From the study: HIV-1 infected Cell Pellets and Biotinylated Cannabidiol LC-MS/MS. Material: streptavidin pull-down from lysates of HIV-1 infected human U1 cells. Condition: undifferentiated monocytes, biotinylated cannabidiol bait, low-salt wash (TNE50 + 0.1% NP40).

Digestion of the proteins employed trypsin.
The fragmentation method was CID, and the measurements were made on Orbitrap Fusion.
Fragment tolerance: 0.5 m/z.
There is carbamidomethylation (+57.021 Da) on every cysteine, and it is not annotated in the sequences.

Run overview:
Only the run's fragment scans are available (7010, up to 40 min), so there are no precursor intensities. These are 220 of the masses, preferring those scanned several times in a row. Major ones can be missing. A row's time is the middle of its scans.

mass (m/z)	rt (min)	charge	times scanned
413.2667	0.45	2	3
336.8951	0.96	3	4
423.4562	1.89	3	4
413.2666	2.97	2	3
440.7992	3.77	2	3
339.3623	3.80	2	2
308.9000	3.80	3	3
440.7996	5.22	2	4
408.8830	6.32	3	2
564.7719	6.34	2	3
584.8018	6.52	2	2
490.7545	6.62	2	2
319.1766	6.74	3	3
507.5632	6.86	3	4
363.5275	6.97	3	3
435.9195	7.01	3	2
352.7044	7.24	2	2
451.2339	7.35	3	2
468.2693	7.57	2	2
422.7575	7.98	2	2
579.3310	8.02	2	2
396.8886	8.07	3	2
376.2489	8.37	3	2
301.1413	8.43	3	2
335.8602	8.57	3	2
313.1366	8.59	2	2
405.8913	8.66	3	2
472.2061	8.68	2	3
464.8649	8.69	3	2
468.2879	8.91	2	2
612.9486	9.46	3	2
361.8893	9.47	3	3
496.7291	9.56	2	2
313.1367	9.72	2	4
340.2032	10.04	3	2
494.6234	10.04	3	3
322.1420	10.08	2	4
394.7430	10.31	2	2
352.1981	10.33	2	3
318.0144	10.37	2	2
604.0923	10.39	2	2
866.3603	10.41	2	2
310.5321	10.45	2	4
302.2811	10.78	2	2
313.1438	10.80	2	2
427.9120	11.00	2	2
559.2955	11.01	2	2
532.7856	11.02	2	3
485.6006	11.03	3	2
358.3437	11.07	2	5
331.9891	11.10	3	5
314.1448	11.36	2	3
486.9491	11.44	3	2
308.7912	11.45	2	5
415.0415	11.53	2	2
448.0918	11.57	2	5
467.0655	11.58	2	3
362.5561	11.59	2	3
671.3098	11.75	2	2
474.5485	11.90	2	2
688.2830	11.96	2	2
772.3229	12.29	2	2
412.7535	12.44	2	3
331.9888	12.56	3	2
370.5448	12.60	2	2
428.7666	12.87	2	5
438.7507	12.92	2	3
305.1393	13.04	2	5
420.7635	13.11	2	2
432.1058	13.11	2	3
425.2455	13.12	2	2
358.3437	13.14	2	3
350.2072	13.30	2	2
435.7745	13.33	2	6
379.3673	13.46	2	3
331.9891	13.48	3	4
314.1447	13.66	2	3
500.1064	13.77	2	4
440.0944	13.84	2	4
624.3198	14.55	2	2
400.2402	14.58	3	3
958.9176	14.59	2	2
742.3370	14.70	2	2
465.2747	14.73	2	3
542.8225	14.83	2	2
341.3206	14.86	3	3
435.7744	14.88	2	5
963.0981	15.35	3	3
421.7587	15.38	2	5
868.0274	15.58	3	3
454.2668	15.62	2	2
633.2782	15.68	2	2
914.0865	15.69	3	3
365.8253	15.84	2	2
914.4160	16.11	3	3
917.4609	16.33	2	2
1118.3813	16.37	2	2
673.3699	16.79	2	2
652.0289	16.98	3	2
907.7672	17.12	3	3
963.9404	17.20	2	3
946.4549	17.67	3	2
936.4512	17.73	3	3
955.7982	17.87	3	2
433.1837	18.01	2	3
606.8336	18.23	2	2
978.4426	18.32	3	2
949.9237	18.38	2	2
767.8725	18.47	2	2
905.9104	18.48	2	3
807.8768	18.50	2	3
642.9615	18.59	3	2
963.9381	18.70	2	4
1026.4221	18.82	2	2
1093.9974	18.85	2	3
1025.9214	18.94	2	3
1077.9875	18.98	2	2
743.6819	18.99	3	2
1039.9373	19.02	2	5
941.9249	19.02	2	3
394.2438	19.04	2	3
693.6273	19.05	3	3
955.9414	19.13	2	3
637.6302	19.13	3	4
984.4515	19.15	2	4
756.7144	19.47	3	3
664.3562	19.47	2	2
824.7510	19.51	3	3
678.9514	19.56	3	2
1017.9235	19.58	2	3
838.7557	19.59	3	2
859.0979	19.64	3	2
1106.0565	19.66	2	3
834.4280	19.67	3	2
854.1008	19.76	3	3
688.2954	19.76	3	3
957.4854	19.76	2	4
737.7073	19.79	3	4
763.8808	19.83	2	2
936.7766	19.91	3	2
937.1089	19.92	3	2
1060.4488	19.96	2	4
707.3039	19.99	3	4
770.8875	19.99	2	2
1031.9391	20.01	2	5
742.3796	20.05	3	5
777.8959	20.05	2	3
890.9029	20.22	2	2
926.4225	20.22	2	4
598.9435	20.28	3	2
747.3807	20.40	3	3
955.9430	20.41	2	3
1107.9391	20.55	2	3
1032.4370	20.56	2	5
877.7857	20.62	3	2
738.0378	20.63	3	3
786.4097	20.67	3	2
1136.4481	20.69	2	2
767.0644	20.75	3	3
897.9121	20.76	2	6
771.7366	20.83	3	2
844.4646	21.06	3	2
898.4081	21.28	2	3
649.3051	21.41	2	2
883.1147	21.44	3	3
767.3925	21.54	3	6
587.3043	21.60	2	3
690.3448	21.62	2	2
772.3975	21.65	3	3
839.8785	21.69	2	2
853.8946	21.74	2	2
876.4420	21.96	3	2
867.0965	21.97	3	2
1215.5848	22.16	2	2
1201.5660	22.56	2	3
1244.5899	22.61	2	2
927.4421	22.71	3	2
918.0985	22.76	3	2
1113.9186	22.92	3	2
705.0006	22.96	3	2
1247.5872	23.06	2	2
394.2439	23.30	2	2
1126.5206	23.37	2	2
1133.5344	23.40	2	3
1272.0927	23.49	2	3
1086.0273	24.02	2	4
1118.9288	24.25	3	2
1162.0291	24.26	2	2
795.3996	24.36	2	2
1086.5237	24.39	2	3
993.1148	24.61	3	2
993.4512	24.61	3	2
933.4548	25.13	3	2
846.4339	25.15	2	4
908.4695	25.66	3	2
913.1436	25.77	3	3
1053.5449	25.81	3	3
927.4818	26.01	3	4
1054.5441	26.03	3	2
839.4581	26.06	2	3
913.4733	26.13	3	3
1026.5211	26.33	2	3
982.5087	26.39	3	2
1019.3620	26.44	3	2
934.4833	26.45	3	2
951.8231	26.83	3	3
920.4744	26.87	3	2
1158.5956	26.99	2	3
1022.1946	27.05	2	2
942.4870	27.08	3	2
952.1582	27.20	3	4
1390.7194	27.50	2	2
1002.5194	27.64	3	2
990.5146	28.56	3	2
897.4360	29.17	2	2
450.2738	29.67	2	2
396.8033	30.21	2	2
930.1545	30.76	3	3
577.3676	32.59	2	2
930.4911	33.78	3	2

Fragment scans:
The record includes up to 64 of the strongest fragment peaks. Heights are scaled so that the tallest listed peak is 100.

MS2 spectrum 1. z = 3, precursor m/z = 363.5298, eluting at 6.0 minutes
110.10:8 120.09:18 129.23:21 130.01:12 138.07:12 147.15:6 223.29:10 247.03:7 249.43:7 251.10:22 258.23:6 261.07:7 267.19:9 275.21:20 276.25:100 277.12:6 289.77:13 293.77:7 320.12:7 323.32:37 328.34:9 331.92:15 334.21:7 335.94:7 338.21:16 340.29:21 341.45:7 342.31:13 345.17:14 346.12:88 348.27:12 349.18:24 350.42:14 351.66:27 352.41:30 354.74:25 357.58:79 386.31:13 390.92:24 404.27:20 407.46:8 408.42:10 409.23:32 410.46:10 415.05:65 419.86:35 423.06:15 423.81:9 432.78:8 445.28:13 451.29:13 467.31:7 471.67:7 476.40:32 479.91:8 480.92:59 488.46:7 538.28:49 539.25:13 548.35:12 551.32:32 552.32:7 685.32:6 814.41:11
Ions assigned: y1 147.15; y2 275.21; y2²⁺ 138.07; y3 404.27; y4 551.32; y4²⁺ 276.25; y7²⁺ 419.86; y8²⁺ 476.40; b2 251.10; b4 409.23; b5 538.28; b6 685.32; b7 814.41; b8²⁺ 471.67; y2-NH3 258.23; y4-H2O²⁺ 267.19; y8-H2O²⁺ 467.31; parent-H2O³⁺ 357.58; immonium F 120.09; b5+i 539.25; y4+i 552.32
Sequence: HLTGEFEKK
Confidence: 99%
Other possibilities: n/a
Protein: GTP-binding nuclear protein Ran (RAN, P62826)

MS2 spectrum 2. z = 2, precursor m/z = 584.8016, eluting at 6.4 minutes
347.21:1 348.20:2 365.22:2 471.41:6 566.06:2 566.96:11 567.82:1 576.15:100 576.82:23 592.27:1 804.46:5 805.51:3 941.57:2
Ions assigned: y8 804.46; y9 941.57; y9²⁺ 471.41; b3 365.22; b3-H2O 347.21; b3-NH3 348.20; parent-H2O²⁺ 576.15; y8+i 805.51
Sequence: QVHPDTGISSK
Confidence: 90%
Other possibilities: n/a
Protein: Histone H2B type 1-D (H2BC5, P58876) (or a close relative)

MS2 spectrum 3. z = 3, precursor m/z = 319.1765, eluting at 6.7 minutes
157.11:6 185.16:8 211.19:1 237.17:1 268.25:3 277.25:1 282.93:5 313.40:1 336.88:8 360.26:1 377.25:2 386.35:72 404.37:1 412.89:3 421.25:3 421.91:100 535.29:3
Ions assigned: y4 535.29; y4²⁺ 268.25; y5²⁺ 336.88; y6²⁺ 386.35; y7²⁺ 421.91; b2 185.16; b4 421.25; y7-H2O²⁺ 412.89
Sequence: IAVHCTVR
Confidence: 99%
Other possibilities: n/a
Protein: Large ribosomal subunit protein uL5 (RPL11, P62913)

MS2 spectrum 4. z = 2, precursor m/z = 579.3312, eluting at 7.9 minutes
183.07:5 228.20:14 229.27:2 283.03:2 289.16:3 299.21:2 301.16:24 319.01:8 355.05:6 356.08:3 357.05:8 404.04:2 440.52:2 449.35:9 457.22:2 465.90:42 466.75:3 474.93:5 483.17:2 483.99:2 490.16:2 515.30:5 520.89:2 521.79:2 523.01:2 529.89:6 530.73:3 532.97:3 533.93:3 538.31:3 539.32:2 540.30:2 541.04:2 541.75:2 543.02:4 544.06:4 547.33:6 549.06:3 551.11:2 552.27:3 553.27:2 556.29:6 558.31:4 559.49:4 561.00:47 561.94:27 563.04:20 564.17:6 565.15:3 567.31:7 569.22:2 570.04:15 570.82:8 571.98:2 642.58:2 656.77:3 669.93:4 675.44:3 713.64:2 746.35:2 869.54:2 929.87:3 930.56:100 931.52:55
Ions assigned: y3 289.16; y7 675.44; y10 930.56; y10²⁺ 465.90; b2 228.20; b5 483.17; b9 869.54; parent-H2O²⁺ 570.04; y10+i 931.52
Sequence: VKPSAASIDAAK
Confidence: 90%
Other possibilities: n/a
Protein: Streptavidin (P22629, Streptomyces avidinii), a common contaminant

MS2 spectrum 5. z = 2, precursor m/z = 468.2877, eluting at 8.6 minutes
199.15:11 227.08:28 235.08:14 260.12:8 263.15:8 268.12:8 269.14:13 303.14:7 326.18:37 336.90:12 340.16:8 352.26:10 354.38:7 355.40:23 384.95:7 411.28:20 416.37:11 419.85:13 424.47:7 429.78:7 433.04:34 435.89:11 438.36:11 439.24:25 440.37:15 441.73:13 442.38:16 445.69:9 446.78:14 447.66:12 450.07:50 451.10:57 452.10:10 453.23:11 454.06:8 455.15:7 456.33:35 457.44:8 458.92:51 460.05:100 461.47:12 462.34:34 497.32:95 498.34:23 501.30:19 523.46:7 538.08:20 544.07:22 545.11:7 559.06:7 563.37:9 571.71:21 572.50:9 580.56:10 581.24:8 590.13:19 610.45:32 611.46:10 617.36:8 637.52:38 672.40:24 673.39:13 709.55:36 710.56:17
Ions assigned: y4 497.32; y5 610.45; y6 709.55; y6²⁺ 355.40; y7²⁺ 419.85; b2 227.08; b3 326.18; b4 439.24; a2 199.15; y4+i 498.34; y5+i 611.46; y6+i 710.56
Sequence: PEVLPKPR
Confidence: 95%
Other possibilities: n/a
Protein: Cytochrome c oxidase subunit 6C (COX6C, P09669)

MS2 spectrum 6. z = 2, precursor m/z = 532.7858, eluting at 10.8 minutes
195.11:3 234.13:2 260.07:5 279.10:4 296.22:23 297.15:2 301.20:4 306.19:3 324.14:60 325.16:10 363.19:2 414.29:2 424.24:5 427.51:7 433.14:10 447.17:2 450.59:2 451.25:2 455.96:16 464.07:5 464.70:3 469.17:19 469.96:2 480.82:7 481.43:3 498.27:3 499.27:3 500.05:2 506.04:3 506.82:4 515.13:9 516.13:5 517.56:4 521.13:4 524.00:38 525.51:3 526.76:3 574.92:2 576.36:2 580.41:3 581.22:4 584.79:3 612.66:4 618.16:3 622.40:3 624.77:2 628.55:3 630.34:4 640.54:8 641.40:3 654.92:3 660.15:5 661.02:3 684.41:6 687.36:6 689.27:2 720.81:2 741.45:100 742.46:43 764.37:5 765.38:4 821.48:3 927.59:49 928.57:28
Ions assigned: y3 301.20; y4 414.29; y7 684.41; y8 741.45; y9 927.59; b2 324.14; b7 764.37; b8 821.48; b2-H2O 306.19; b3-H2O 363.19; a2 296.22; parent-H2O²⁺ 524.00; y8+i 742.46; y9+i 928.57
Sequence: HWGGNVLGPK
Confidence: 95%
Other possibilities: n/a
Protein: Large ribosomal subunit protein eL8 (RPL7A, P62424)

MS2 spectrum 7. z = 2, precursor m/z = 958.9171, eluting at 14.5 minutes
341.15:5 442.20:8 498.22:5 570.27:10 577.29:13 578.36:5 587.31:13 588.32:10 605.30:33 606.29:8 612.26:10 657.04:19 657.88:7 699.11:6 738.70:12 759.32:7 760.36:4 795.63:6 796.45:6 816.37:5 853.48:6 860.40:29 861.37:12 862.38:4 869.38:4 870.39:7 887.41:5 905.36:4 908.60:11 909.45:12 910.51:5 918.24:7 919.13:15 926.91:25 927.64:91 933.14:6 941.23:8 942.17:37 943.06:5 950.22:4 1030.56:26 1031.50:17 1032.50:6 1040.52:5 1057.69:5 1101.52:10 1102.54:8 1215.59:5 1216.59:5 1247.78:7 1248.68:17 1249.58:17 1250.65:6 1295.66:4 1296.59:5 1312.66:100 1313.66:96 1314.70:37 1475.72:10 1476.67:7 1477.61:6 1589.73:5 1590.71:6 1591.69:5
Ions assigned: y3 498.22; y4 612.26; y5 759.32; y6 860.40; y8 1030.56; y9 1101.52; y10 1215.59; y11 1312.66; y11²⁺ 657.04; y12 1475.72; y12²⁺ 738.70; y13 1589.73; y13²⁺ 795.63; y15²⁺ 908.60; b4 442.20; b5 605.30; b7 816.37; b8 887.41; b10 1057.69; y11-NH3 1295.66; b5-H2O 587.31; b8-H2O 869.38; b8-NH3 870.39; b10-NH3 1040.52; a5 577.29; b5+i 606.29; y5+i 760.36; y6+i 861.37; y8+i 1031.50; y9+i 1102.54; y10+i 1216.59; y11+i 1313.66; y12+i 1476.67
Sequence: TPENYPNAGLTM(ox)NYCR
Confidence: 99%
Other possibilities: n/a
Protein: Plasminogen (PLG, P00747)

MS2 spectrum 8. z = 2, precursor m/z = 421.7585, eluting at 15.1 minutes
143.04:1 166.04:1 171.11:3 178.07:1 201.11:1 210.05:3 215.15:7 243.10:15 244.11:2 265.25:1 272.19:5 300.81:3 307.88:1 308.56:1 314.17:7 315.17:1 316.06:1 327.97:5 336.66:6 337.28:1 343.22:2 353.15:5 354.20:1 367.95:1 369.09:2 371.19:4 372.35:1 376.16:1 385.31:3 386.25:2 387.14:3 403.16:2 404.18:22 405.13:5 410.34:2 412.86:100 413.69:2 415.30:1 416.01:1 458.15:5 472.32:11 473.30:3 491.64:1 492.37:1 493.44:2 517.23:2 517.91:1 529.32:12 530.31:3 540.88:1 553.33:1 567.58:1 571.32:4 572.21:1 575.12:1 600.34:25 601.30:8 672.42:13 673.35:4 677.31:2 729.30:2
Ions assigned: y3 385.31; y4 472.32; y6 672.42; y6²⁺ 336.66; b2 171.11; b4 371.19; b5 458.15; b4-H2O 353.15; parent-H2O²⁺ 412.86; b4-H2O+i 354.20; b4+i 372.35; y4+i 473.30; y6+i 673.35
Sequence: VATVSLPR
Confidence: 98%
Other possibilities: n/a
Protein: Trypsin (P00761, Sus scrofa), a common contaminant

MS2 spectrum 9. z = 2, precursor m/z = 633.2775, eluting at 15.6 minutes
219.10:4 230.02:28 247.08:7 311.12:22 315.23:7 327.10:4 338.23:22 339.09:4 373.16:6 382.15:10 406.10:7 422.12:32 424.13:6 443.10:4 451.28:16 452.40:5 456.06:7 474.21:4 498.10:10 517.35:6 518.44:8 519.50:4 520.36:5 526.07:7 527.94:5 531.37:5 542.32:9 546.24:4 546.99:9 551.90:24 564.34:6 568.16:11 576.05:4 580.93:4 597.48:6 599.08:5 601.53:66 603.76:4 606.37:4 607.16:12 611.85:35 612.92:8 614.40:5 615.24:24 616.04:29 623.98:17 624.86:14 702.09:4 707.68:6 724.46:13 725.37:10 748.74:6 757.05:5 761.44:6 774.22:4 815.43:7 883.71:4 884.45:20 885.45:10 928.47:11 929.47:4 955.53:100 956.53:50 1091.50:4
Ions assigned: y2 338.23; y3 451.28; y4 564.34; y5 724.46; y6 884.45; y7 955.53; y8²⁺ 551.90; b2 311.12; b3 382.15; b4 542.32; b6 815.43; b7 928.47; b8 1091.50; y3+i 452.40; y6+i 885.45; b7+i 929.47; y7+i 956.53
Sequence: YM(ox)ACCLLYR
Confidence: 99%
Other possibilities: n/a
Protein: Tubulin alpha-1B chain (TUBA1B, P68363) (or a close relative)

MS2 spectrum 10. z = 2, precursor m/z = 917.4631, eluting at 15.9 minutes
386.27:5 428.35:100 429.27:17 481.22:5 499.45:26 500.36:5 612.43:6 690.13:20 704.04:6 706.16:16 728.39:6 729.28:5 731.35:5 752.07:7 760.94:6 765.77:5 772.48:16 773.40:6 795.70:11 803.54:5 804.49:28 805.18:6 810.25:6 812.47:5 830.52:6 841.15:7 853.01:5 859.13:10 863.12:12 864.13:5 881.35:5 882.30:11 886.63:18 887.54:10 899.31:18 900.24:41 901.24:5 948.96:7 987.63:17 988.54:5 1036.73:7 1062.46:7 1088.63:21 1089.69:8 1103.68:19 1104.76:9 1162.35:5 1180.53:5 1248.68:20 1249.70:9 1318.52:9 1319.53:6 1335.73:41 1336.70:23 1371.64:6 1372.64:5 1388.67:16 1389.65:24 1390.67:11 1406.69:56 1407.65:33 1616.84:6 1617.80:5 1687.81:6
Ions assigned: y6 612.43; y7 772.48; y8 886.63; y9 987.63; y10 1088.63; y11 1248.68; y12 1335.73; y13²⁺ 704.04; y14²⁺ 760.94; y15²⁺ 804.49; b10 1062.46; b15 1616.84; b16 1687.81; y14-H2O²⁺ 752.07; y15-H2O²⁺ 795.70; b7-H2O 728.39; b8-NH3 830.52; b13-H2O 1388.67; y4 or b4 428.35; y5 or b5 499.45; b13-NH3 or y13-NH3 1389.65; y13 or b13 1406.69; y7+i 773.40; y8+i 887.54; y9+i 988.54; y10+i 1089.69; y11+i 1249.70; y12+i 1336.70; b15+i 1617.80
Sequence: IISNASCTTNCLAPLAK
Confidence: 99%
Other possibilities: n/a
Protein: Glyceraldehyde-3-phosphate dehydrogenase (GAPDH, P04406)

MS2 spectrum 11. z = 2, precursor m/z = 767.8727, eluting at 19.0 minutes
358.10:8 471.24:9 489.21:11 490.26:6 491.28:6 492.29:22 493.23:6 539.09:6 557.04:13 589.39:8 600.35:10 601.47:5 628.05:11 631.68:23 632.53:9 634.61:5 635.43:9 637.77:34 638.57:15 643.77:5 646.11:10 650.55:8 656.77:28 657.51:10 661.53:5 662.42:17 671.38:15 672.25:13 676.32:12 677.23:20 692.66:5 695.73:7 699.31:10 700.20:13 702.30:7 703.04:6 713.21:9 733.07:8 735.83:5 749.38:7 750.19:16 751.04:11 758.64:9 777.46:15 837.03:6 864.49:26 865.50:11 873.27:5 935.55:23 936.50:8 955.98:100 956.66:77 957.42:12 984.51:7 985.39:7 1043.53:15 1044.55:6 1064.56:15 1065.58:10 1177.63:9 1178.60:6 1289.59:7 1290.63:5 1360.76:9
Ions assigned: y4 492.29; y6 662.42; y7 777.46; y8 864.49; y9 935.55; y10 1064.56; y11 1177.63; y11²⁺ 589.39; y12²⁺ 646.11; b3 358.10; b4 471.24; b5 600.35; b6 671.38; b10 1043.53; b12 1289.59; b13 1360.76; y4+i 493.23; b5+i 601.47; y8+i 865.50; y9+i 936.50; b10+i 1044.55; y10+i 1065.58; y11+i 1178.60
Sequence: DEILEASDGIM(ox)VAR
Confidence: 99%
Other possibilities: n/a
Protein: Pyruvate kinase PKM (PKM, P14618)

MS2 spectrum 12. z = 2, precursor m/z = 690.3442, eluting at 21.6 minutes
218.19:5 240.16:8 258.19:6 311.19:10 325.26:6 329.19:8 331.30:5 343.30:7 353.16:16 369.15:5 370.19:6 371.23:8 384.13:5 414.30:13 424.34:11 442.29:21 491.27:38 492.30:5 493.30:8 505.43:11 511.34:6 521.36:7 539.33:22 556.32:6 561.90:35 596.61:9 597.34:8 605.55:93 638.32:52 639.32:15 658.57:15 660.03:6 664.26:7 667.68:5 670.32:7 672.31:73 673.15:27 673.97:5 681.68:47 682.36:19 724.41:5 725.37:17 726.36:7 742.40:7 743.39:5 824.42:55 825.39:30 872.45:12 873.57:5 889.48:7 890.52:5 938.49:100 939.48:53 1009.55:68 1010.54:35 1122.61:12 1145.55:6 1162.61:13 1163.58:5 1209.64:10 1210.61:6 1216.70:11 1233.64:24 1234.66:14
Ions assigned: y2 218.19; y3 331.30; y4 491.27; y5 638.32; y6 824.42; y7 938.49; y8 1009.55; y8²⁺ 505.43; y9 1122.61; y9²⁺ 561.90; y10 1209.64; y10²⁺ 605.55; b3 258.19; b4 371.23; b5 442.29; b6 556.32; b7 742.40; b8 889.48; b10 1162.61; b11 1233.64; b3-H2O 240.16; b4-H2O 353.16; b5-H2O 424.34; b6-NH3 539.33; b7-H2O 724.41; b7-NH3 725.37; b8-NH3 872.45; b10-NH3 1145.55; b11-NH3 1216.70; a4 343.30; a5 414.30; parent-H2O²⁺ 681.68; y4+i 492.30; y5+i 639.32; b7-NH3+i 726.36; y6+i 825.39; b8-NH3+i 873.57; y7+i 939.48; y8+i 1010.54; b10+i 1163.58; y10+i 1210.61; b11+i 1234.66
Sequence: GISLANWM(ox)CLAK
Confidence: 99%
Other possibilities: n/a
Protein: Lysozyme C (LYZ, P61626)

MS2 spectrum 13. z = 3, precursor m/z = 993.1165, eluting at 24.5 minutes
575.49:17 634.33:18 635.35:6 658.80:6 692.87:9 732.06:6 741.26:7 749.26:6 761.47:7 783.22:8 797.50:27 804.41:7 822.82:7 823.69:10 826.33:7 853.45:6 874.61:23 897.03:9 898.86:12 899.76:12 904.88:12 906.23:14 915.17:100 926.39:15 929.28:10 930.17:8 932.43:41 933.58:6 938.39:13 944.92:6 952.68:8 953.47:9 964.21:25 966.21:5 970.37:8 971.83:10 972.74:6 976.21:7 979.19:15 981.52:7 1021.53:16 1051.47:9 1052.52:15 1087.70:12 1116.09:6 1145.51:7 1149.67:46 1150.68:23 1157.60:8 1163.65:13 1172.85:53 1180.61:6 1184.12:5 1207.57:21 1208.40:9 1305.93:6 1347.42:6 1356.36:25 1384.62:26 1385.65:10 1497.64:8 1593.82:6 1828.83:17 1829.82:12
Ions assigned: y5 634.33; y7 804.41; y9 1051.47; y10 1180.61; y12 1384.62; y12²⁺ 692.87; y13 1497.64; y13²⁺ 749.26; y14²⁺ 822.82; y16 1828.83; y16²⁺ 915.17; y17²⁺ 979.19; y18²⁺ 1052.52; b6 761.47; b7 874.61; b8 1021.53; b9 1149.67; b9²⁺ 575.49; b13 1593.82; b13²⁺ 797.50; b15²⁺ 899.76; b16²⁺ 964.21; b18²⁺ 1087.70; b19²⁺ 1116.09; b20²⁺ 1172.85; b23²⁺ 1356.36; y16-H2O²⁺ 906.23; b12-H2O²⁺ 732.06; b20-H2O²⁺ 1163.65; b24³⁺ or y24-H2O³⁺ 938.39; y5+i 635.35; b9+i 1150.68; y12+i 1385.65; y16+i 1829.82
Sequence: FRCPEALFQPSFLGM(ox)ESCGIHETTF
Confidence: 99%
Other possibilities: n/a
Protein: Actin, cytoplasmic 1 (ACTB, P60709) (or a close relative)

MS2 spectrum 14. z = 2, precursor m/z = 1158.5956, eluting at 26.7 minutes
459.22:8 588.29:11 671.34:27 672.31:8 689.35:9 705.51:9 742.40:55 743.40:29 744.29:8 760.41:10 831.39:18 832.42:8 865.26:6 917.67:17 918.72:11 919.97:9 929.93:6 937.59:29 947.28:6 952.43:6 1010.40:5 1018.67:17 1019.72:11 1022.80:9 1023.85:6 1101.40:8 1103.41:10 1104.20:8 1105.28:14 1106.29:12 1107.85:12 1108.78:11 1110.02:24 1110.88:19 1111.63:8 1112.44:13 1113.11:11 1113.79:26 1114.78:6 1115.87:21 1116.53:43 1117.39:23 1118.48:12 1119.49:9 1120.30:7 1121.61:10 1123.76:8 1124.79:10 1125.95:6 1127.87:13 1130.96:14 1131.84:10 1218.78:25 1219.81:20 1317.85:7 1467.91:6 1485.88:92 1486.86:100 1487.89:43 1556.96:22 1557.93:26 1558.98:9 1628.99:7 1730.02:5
Ions assigned: y6 705.51; y8 917.67; y9 1018.67; y11 1218.78; y12 1317.85; y14 1485.88; y15 1556.96; y17²⁺ 865.26; y19²⁺ 1022.80; b3 459.22; b4 588.29; b5 689.35; b6 760.41; b7 831.39; y14-H2O 1467.91; b5-H2O 671.34; b6-H2O 742.40; b5-H2O+i 672.31; b6-H2O+i 743.40; b7+i 832.42; y8+i 918.72; y9+i 1019.72; y11+i 1219.81; y14+i 1486.86; y15+i 1557.93
Sequence: (ac)-TEWETAAPAVAETPDIKLFGK
Confidence: 99%
Other possibilities: n/a
Protein: Small ribosomal subunit protein uS7 (RPS5, P46782)

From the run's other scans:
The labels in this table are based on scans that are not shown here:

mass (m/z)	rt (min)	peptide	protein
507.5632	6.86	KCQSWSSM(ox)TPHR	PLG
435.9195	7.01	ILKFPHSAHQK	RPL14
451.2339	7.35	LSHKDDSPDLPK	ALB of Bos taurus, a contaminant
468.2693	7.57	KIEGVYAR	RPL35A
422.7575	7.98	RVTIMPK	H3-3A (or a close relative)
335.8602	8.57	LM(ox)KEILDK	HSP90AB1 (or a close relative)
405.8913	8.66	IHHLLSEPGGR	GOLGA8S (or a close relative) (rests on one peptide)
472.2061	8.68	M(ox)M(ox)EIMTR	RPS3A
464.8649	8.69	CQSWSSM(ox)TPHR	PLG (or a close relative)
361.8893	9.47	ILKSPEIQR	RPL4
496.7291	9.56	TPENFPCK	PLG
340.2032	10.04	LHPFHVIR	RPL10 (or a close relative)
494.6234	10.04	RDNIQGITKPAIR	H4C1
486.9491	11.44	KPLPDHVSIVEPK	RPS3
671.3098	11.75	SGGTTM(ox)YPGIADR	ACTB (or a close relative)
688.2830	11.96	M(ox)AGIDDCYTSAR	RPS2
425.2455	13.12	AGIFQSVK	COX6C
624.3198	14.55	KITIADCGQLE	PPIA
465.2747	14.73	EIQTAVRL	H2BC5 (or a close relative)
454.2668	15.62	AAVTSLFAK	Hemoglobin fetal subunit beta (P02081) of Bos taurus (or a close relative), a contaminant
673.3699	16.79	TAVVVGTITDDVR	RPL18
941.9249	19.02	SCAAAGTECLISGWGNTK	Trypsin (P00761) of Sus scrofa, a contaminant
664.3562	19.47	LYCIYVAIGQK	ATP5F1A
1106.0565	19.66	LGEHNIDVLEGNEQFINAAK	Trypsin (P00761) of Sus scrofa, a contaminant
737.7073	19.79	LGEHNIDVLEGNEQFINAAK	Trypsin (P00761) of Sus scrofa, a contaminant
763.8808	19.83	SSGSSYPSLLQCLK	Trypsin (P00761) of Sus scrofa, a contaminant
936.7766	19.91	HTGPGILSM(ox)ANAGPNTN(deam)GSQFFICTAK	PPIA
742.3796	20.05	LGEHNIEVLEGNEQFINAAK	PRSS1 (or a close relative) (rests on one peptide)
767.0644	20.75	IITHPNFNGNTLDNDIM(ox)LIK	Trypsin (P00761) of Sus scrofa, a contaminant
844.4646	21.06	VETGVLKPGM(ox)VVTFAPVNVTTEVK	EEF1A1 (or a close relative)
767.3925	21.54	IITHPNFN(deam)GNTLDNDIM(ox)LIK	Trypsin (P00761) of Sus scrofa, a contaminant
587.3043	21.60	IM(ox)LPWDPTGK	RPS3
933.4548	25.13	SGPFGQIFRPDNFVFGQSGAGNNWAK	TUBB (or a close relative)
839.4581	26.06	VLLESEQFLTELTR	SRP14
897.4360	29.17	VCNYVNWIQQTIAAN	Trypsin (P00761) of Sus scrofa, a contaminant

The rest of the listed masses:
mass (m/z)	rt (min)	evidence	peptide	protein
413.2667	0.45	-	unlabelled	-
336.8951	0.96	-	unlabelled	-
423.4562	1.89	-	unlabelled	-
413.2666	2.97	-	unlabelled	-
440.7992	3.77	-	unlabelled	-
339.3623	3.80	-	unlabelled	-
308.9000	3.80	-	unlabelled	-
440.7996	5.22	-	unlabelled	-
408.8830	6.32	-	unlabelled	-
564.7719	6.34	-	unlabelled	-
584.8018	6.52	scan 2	QVHPDTGISSK	H2BC5 (or a close relative)
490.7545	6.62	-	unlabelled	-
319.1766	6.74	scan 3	IAVHCTVR	RPL11
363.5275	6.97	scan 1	HLTGEFEKK	RAN
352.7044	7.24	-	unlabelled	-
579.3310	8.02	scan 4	VKPSAASIDAAK	Streptavidin (P22629) of Streptomyces avidinii, a contaminant
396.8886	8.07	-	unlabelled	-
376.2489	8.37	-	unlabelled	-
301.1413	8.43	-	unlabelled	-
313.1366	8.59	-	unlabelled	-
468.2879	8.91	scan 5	PEVLPKPR	COX6C
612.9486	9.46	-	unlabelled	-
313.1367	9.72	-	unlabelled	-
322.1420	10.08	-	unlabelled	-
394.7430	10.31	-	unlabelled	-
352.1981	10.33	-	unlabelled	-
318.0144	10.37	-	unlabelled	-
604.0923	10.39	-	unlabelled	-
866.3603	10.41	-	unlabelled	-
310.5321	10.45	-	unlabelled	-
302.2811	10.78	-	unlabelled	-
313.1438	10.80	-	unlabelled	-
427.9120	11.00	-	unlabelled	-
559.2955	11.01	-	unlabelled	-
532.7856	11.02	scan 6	HWGGNVLGPK	RPL7A
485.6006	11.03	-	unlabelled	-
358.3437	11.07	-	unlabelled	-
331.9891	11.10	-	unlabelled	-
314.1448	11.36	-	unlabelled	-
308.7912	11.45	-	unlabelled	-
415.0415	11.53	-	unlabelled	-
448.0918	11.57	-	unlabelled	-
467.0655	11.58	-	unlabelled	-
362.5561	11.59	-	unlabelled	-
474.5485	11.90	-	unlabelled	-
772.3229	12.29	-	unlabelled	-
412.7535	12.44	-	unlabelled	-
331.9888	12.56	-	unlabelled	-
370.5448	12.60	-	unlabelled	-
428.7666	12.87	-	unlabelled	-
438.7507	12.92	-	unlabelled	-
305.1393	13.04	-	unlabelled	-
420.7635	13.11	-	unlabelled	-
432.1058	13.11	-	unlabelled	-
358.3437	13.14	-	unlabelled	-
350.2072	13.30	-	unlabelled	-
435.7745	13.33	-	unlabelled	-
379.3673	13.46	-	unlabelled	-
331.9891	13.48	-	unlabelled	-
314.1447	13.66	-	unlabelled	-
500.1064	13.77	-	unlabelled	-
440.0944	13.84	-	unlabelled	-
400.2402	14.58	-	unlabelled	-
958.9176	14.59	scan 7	TPENYPNAGLTM(ox)NYCR	PLG
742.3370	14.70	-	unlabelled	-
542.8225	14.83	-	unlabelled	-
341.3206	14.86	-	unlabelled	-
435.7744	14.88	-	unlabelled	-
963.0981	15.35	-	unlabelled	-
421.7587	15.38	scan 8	VATVSLPR	Trypsin (P00761) of Sus scrofa, a contaminant
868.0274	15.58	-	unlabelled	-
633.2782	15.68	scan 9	YM(ox)ACCLLYR	TUBA1B (or a close relative)
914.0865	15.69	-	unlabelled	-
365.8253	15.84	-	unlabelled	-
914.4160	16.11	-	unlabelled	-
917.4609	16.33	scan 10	IISNASCTTNCLAPLAK	GAPDH
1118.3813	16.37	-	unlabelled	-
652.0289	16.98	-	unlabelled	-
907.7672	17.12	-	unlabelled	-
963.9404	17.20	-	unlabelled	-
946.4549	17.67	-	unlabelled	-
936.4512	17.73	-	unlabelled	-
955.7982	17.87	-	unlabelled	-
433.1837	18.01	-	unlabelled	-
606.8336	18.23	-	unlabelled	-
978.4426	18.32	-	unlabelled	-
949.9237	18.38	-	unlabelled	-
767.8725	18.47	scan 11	DEILEASDGIM(ox)VAR	PKM
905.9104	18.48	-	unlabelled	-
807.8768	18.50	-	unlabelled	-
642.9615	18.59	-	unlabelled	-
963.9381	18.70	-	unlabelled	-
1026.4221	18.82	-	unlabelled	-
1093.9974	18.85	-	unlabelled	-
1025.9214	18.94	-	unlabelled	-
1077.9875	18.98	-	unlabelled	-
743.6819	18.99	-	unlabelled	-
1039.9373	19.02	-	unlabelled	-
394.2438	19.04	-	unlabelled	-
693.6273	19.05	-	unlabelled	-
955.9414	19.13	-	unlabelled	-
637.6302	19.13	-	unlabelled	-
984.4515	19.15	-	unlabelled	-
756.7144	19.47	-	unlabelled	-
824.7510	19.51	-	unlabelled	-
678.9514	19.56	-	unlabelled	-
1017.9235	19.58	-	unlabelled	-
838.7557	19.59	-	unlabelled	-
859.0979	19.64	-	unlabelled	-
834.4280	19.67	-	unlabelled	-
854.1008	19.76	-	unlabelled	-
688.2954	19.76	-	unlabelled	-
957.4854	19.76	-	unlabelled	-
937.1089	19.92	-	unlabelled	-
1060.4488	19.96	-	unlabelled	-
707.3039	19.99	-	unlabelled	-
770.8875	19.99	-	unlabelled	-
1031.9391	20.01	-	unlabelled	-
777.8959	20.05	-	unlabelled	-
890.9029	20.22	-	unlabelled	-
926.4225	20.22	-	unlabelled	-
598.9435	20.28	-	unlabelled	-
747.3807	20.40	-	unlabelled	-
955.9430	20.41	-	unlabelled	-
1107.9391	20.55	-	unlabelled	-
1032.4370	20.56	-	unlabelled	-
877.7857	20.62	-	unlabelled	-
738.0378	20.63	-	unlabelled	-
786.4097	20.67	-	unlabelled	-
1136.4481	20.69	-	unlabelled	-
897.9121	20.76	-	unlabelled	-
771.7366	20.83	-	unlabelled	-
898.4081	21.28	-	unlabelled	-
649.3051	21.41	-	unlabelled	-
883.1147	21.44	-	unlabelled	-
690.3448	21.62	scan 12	GISLANWM(ox)CLAK	LYZ
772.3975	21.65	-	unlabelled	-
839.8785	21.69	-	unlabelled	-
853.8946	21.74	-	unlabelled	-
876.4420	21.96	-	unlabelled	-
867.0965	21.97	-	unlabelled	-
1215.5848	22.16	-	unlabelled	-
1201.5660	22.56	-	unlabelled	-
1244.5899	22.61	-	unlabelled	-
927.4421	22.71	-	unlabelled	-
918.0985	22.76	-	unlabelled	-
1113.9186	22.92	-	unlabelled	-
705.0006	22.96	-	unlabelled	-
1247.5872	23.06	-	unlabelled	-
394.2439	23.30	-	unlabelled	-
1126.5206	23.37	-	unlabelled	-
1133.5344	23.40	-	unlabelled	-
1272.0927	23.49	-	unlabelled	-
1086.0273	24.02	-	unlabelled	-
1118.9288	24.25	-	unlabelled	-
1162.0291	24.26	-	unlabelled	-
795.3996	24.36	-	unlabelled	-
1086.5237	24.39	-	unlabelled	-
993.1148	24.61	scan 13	FRCPEALFQPSFLGM(ox)ESCGIHETTF	ACTB (or a close relative)
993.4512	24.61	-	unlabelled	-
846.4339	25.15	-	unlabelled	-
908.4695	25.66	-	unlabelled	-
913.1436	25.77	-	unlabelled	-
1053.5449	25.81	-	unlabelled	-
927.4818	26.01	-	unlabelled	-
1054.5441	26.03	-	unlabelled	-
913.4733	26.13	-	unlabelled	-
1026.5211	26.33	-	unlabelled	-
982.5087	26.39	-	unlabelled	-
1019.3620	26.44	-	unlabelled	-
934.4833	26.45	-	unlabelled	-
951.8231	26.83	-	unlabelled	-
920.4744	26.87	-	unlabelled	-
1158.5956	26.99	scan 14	(ac)-TEWETAAPAVAETPDIKLFGK	RPS5
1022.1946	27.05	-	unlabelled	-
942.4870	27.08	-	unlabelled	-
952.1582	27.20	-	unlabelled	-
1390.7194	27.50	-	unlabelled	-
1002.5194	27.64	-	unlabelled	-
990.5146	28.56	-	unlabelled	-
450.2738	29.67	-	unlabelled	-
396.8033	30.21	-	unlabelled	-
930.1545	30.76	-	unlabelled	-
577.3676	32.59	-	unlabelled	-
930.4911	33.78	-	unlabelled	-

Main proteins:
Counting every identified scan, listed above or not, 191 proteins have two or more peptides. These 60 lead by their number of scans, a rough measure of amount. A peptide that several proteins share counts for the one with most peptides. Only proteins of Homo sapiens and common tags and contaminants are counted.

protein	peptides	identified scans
Trypsin (P00761, Sus scrofa), a common contaminant	16	52
Actin, cytoplasmic 1 (ACTB, P60709)	29	42
Endoplasmic reticulum chaperone BiP (HSPA5, P11021)	22	29
Tubulin beta chain (TUBB, P07437)	22	28
Peptidyl-prolyl cis-trans isomerase A (PPIA, P62937)	13	25
Albumin (ALB, P02769, Bos taurus), a common contaminant	21	22
ATP synthase peripheral stalk subunit OSCP, mitochondrial (ATP5PO, P48047)	14	22
ATP synthase F(1) complex subunit alpha, mitochondrial (ATP5F1A, P25705)	19	21
Lysozyme C (LYZ, P61626)	14	18
Small ribosomal subunit protein uS13 (RPS18, P62269)	12	18
Large ribosomal subunit protein P2 (RPLP2, P05387)	12	18
Plasminogen (PLG, P00747)	8	17
Heterogeneous nuclear ribonucleoprotein M (HNRNPM, P52272)	15	16
Tubulin alpha-1B chain (TUBA1B, P68363) (or a close relative)	14	16
Profilin-1 (PFN1, P07737)	11	16
Large ribosomal subunit protein uL30 (RPL7, P18124)	13	15
Coronin-1A (CORO1A, P31146)	13	15
Large ribosomal subunit protein uL4 (RPL4, P36578)	12	15
Large ribosomal subunit protein eL28 (RPL28, P46779)	11	15
Histone H2B type 1-D (H2BC5, P58876) (or a close relative)	8	15
Small ribosomal subunit protein eS4, X isoform (RPS4X, P62701)	12	14
Small ribosomal subunit protein eS1 (RPS3A, P61247)	11	14
Hemoglobin fetal subunit beta (P02081, Bos taurus), a common contaminant	11	14
Elongation factor 1-alpha 1 (EEF1A1, P68104) (or a close relative)	9	14
Protein disulfide-isomerase A3 (PDIA3, P30101)	13	13
Heat shock cognate 71 kDa protein (HSPA8, P11142)	12	13
Histone H2A type 1-D (H2AC7, P20671) (or a close relative)	11	13
Small ribosomal subunit protein uS7 (RPS5, P46782)	11	13
Large ribosomal subunit protein eL20 (RPL18A, Q02543)	10	13
Protein disulfide-isomerase (P4HB, P07237)	11	12
Lipoamide acyltransferase component of branched-chain alpha-keto acid dehydrogenase complex, mitochondrial (DBT, P11182)	11	12
Non-selective voltage-gated ion channel VDAC1 (VDAC1, P21796)	10	12
Histone H4 (H4C1, P62805)	9	12
Large ribosomal subunit protein eL14 (RPL14, P50914)	8	12
Galectin-1 (LGALS1, P09382)	8	12
Large ribosomal subunit protein uL16 (RPL10, P27635) (or a close relative)	9	11
Small ribosomal subunit protein uS5 (RPS2, P15880)	10	10
Stress-70 protein, mitochondrial (HSPA9, P38646)	9	10
Small ribosomal subunit protein uS4 (RPS9, P46781)	9	10
Large ribosomal subunit protein eL18 (RPL18, Q07020)	6	10
Histone H3.3 (H3-3A, P84243)	8	9
Large ribosomal subunit protein eL6 (RPL6, Q02878)	8	9
Large ribosomal subunit protein eL8 (RPL7A, P62424)	8	9
Glyceraldehyde-3-phosphate dehydrogenase (GAPDH, P04406)	7	9
Large ribosomal subunit protein uL5 (RPL11, P62913)	7	9
Large ribosomal subunit protein uL14 (RPL23, P62829)	7	9
Prolyl 4-hydroxylase subunit alpha-1 (P4HA1, P13674)	8	8
Small ribosomal subunit protein uS17 (RPS11, P62280)	8	8
Pyruvate kinase PKM (PKM, P14618)	7	8
Small ribosomal subunit protein uS3 (RPS3, P23396)	7	8
Alpha-1-antiproteinase (SERPINA1, P34955, Bos taurus), a common contaminant	7	8
Large ribosomal subunit protein uL1 (RPL10A, P62906)	7	7
Small ribosomal subunit protein eS7 (RPS7, P62081)	7	7
Progranulin (GRN, P28799)	6	7
Signal recognition particle 9 kDa protein (SRP9, P49458)	6	7
Signal recognition particle 14 kDa protein (SRP14, P37108)	6	7
Isocitrate dehydrogenase [NADP], mitochondrial (IDH2, P48735)	5	7
Streptavidin (P22629, Streptomyces avidinii), a common contaminant	4	7
Heterogeneous nuclear ribonucleoprotein U (HNRNPU, Q00839)	6	6
Large ribosomal subunit protein uL3 (RPL3, P39023)	6	6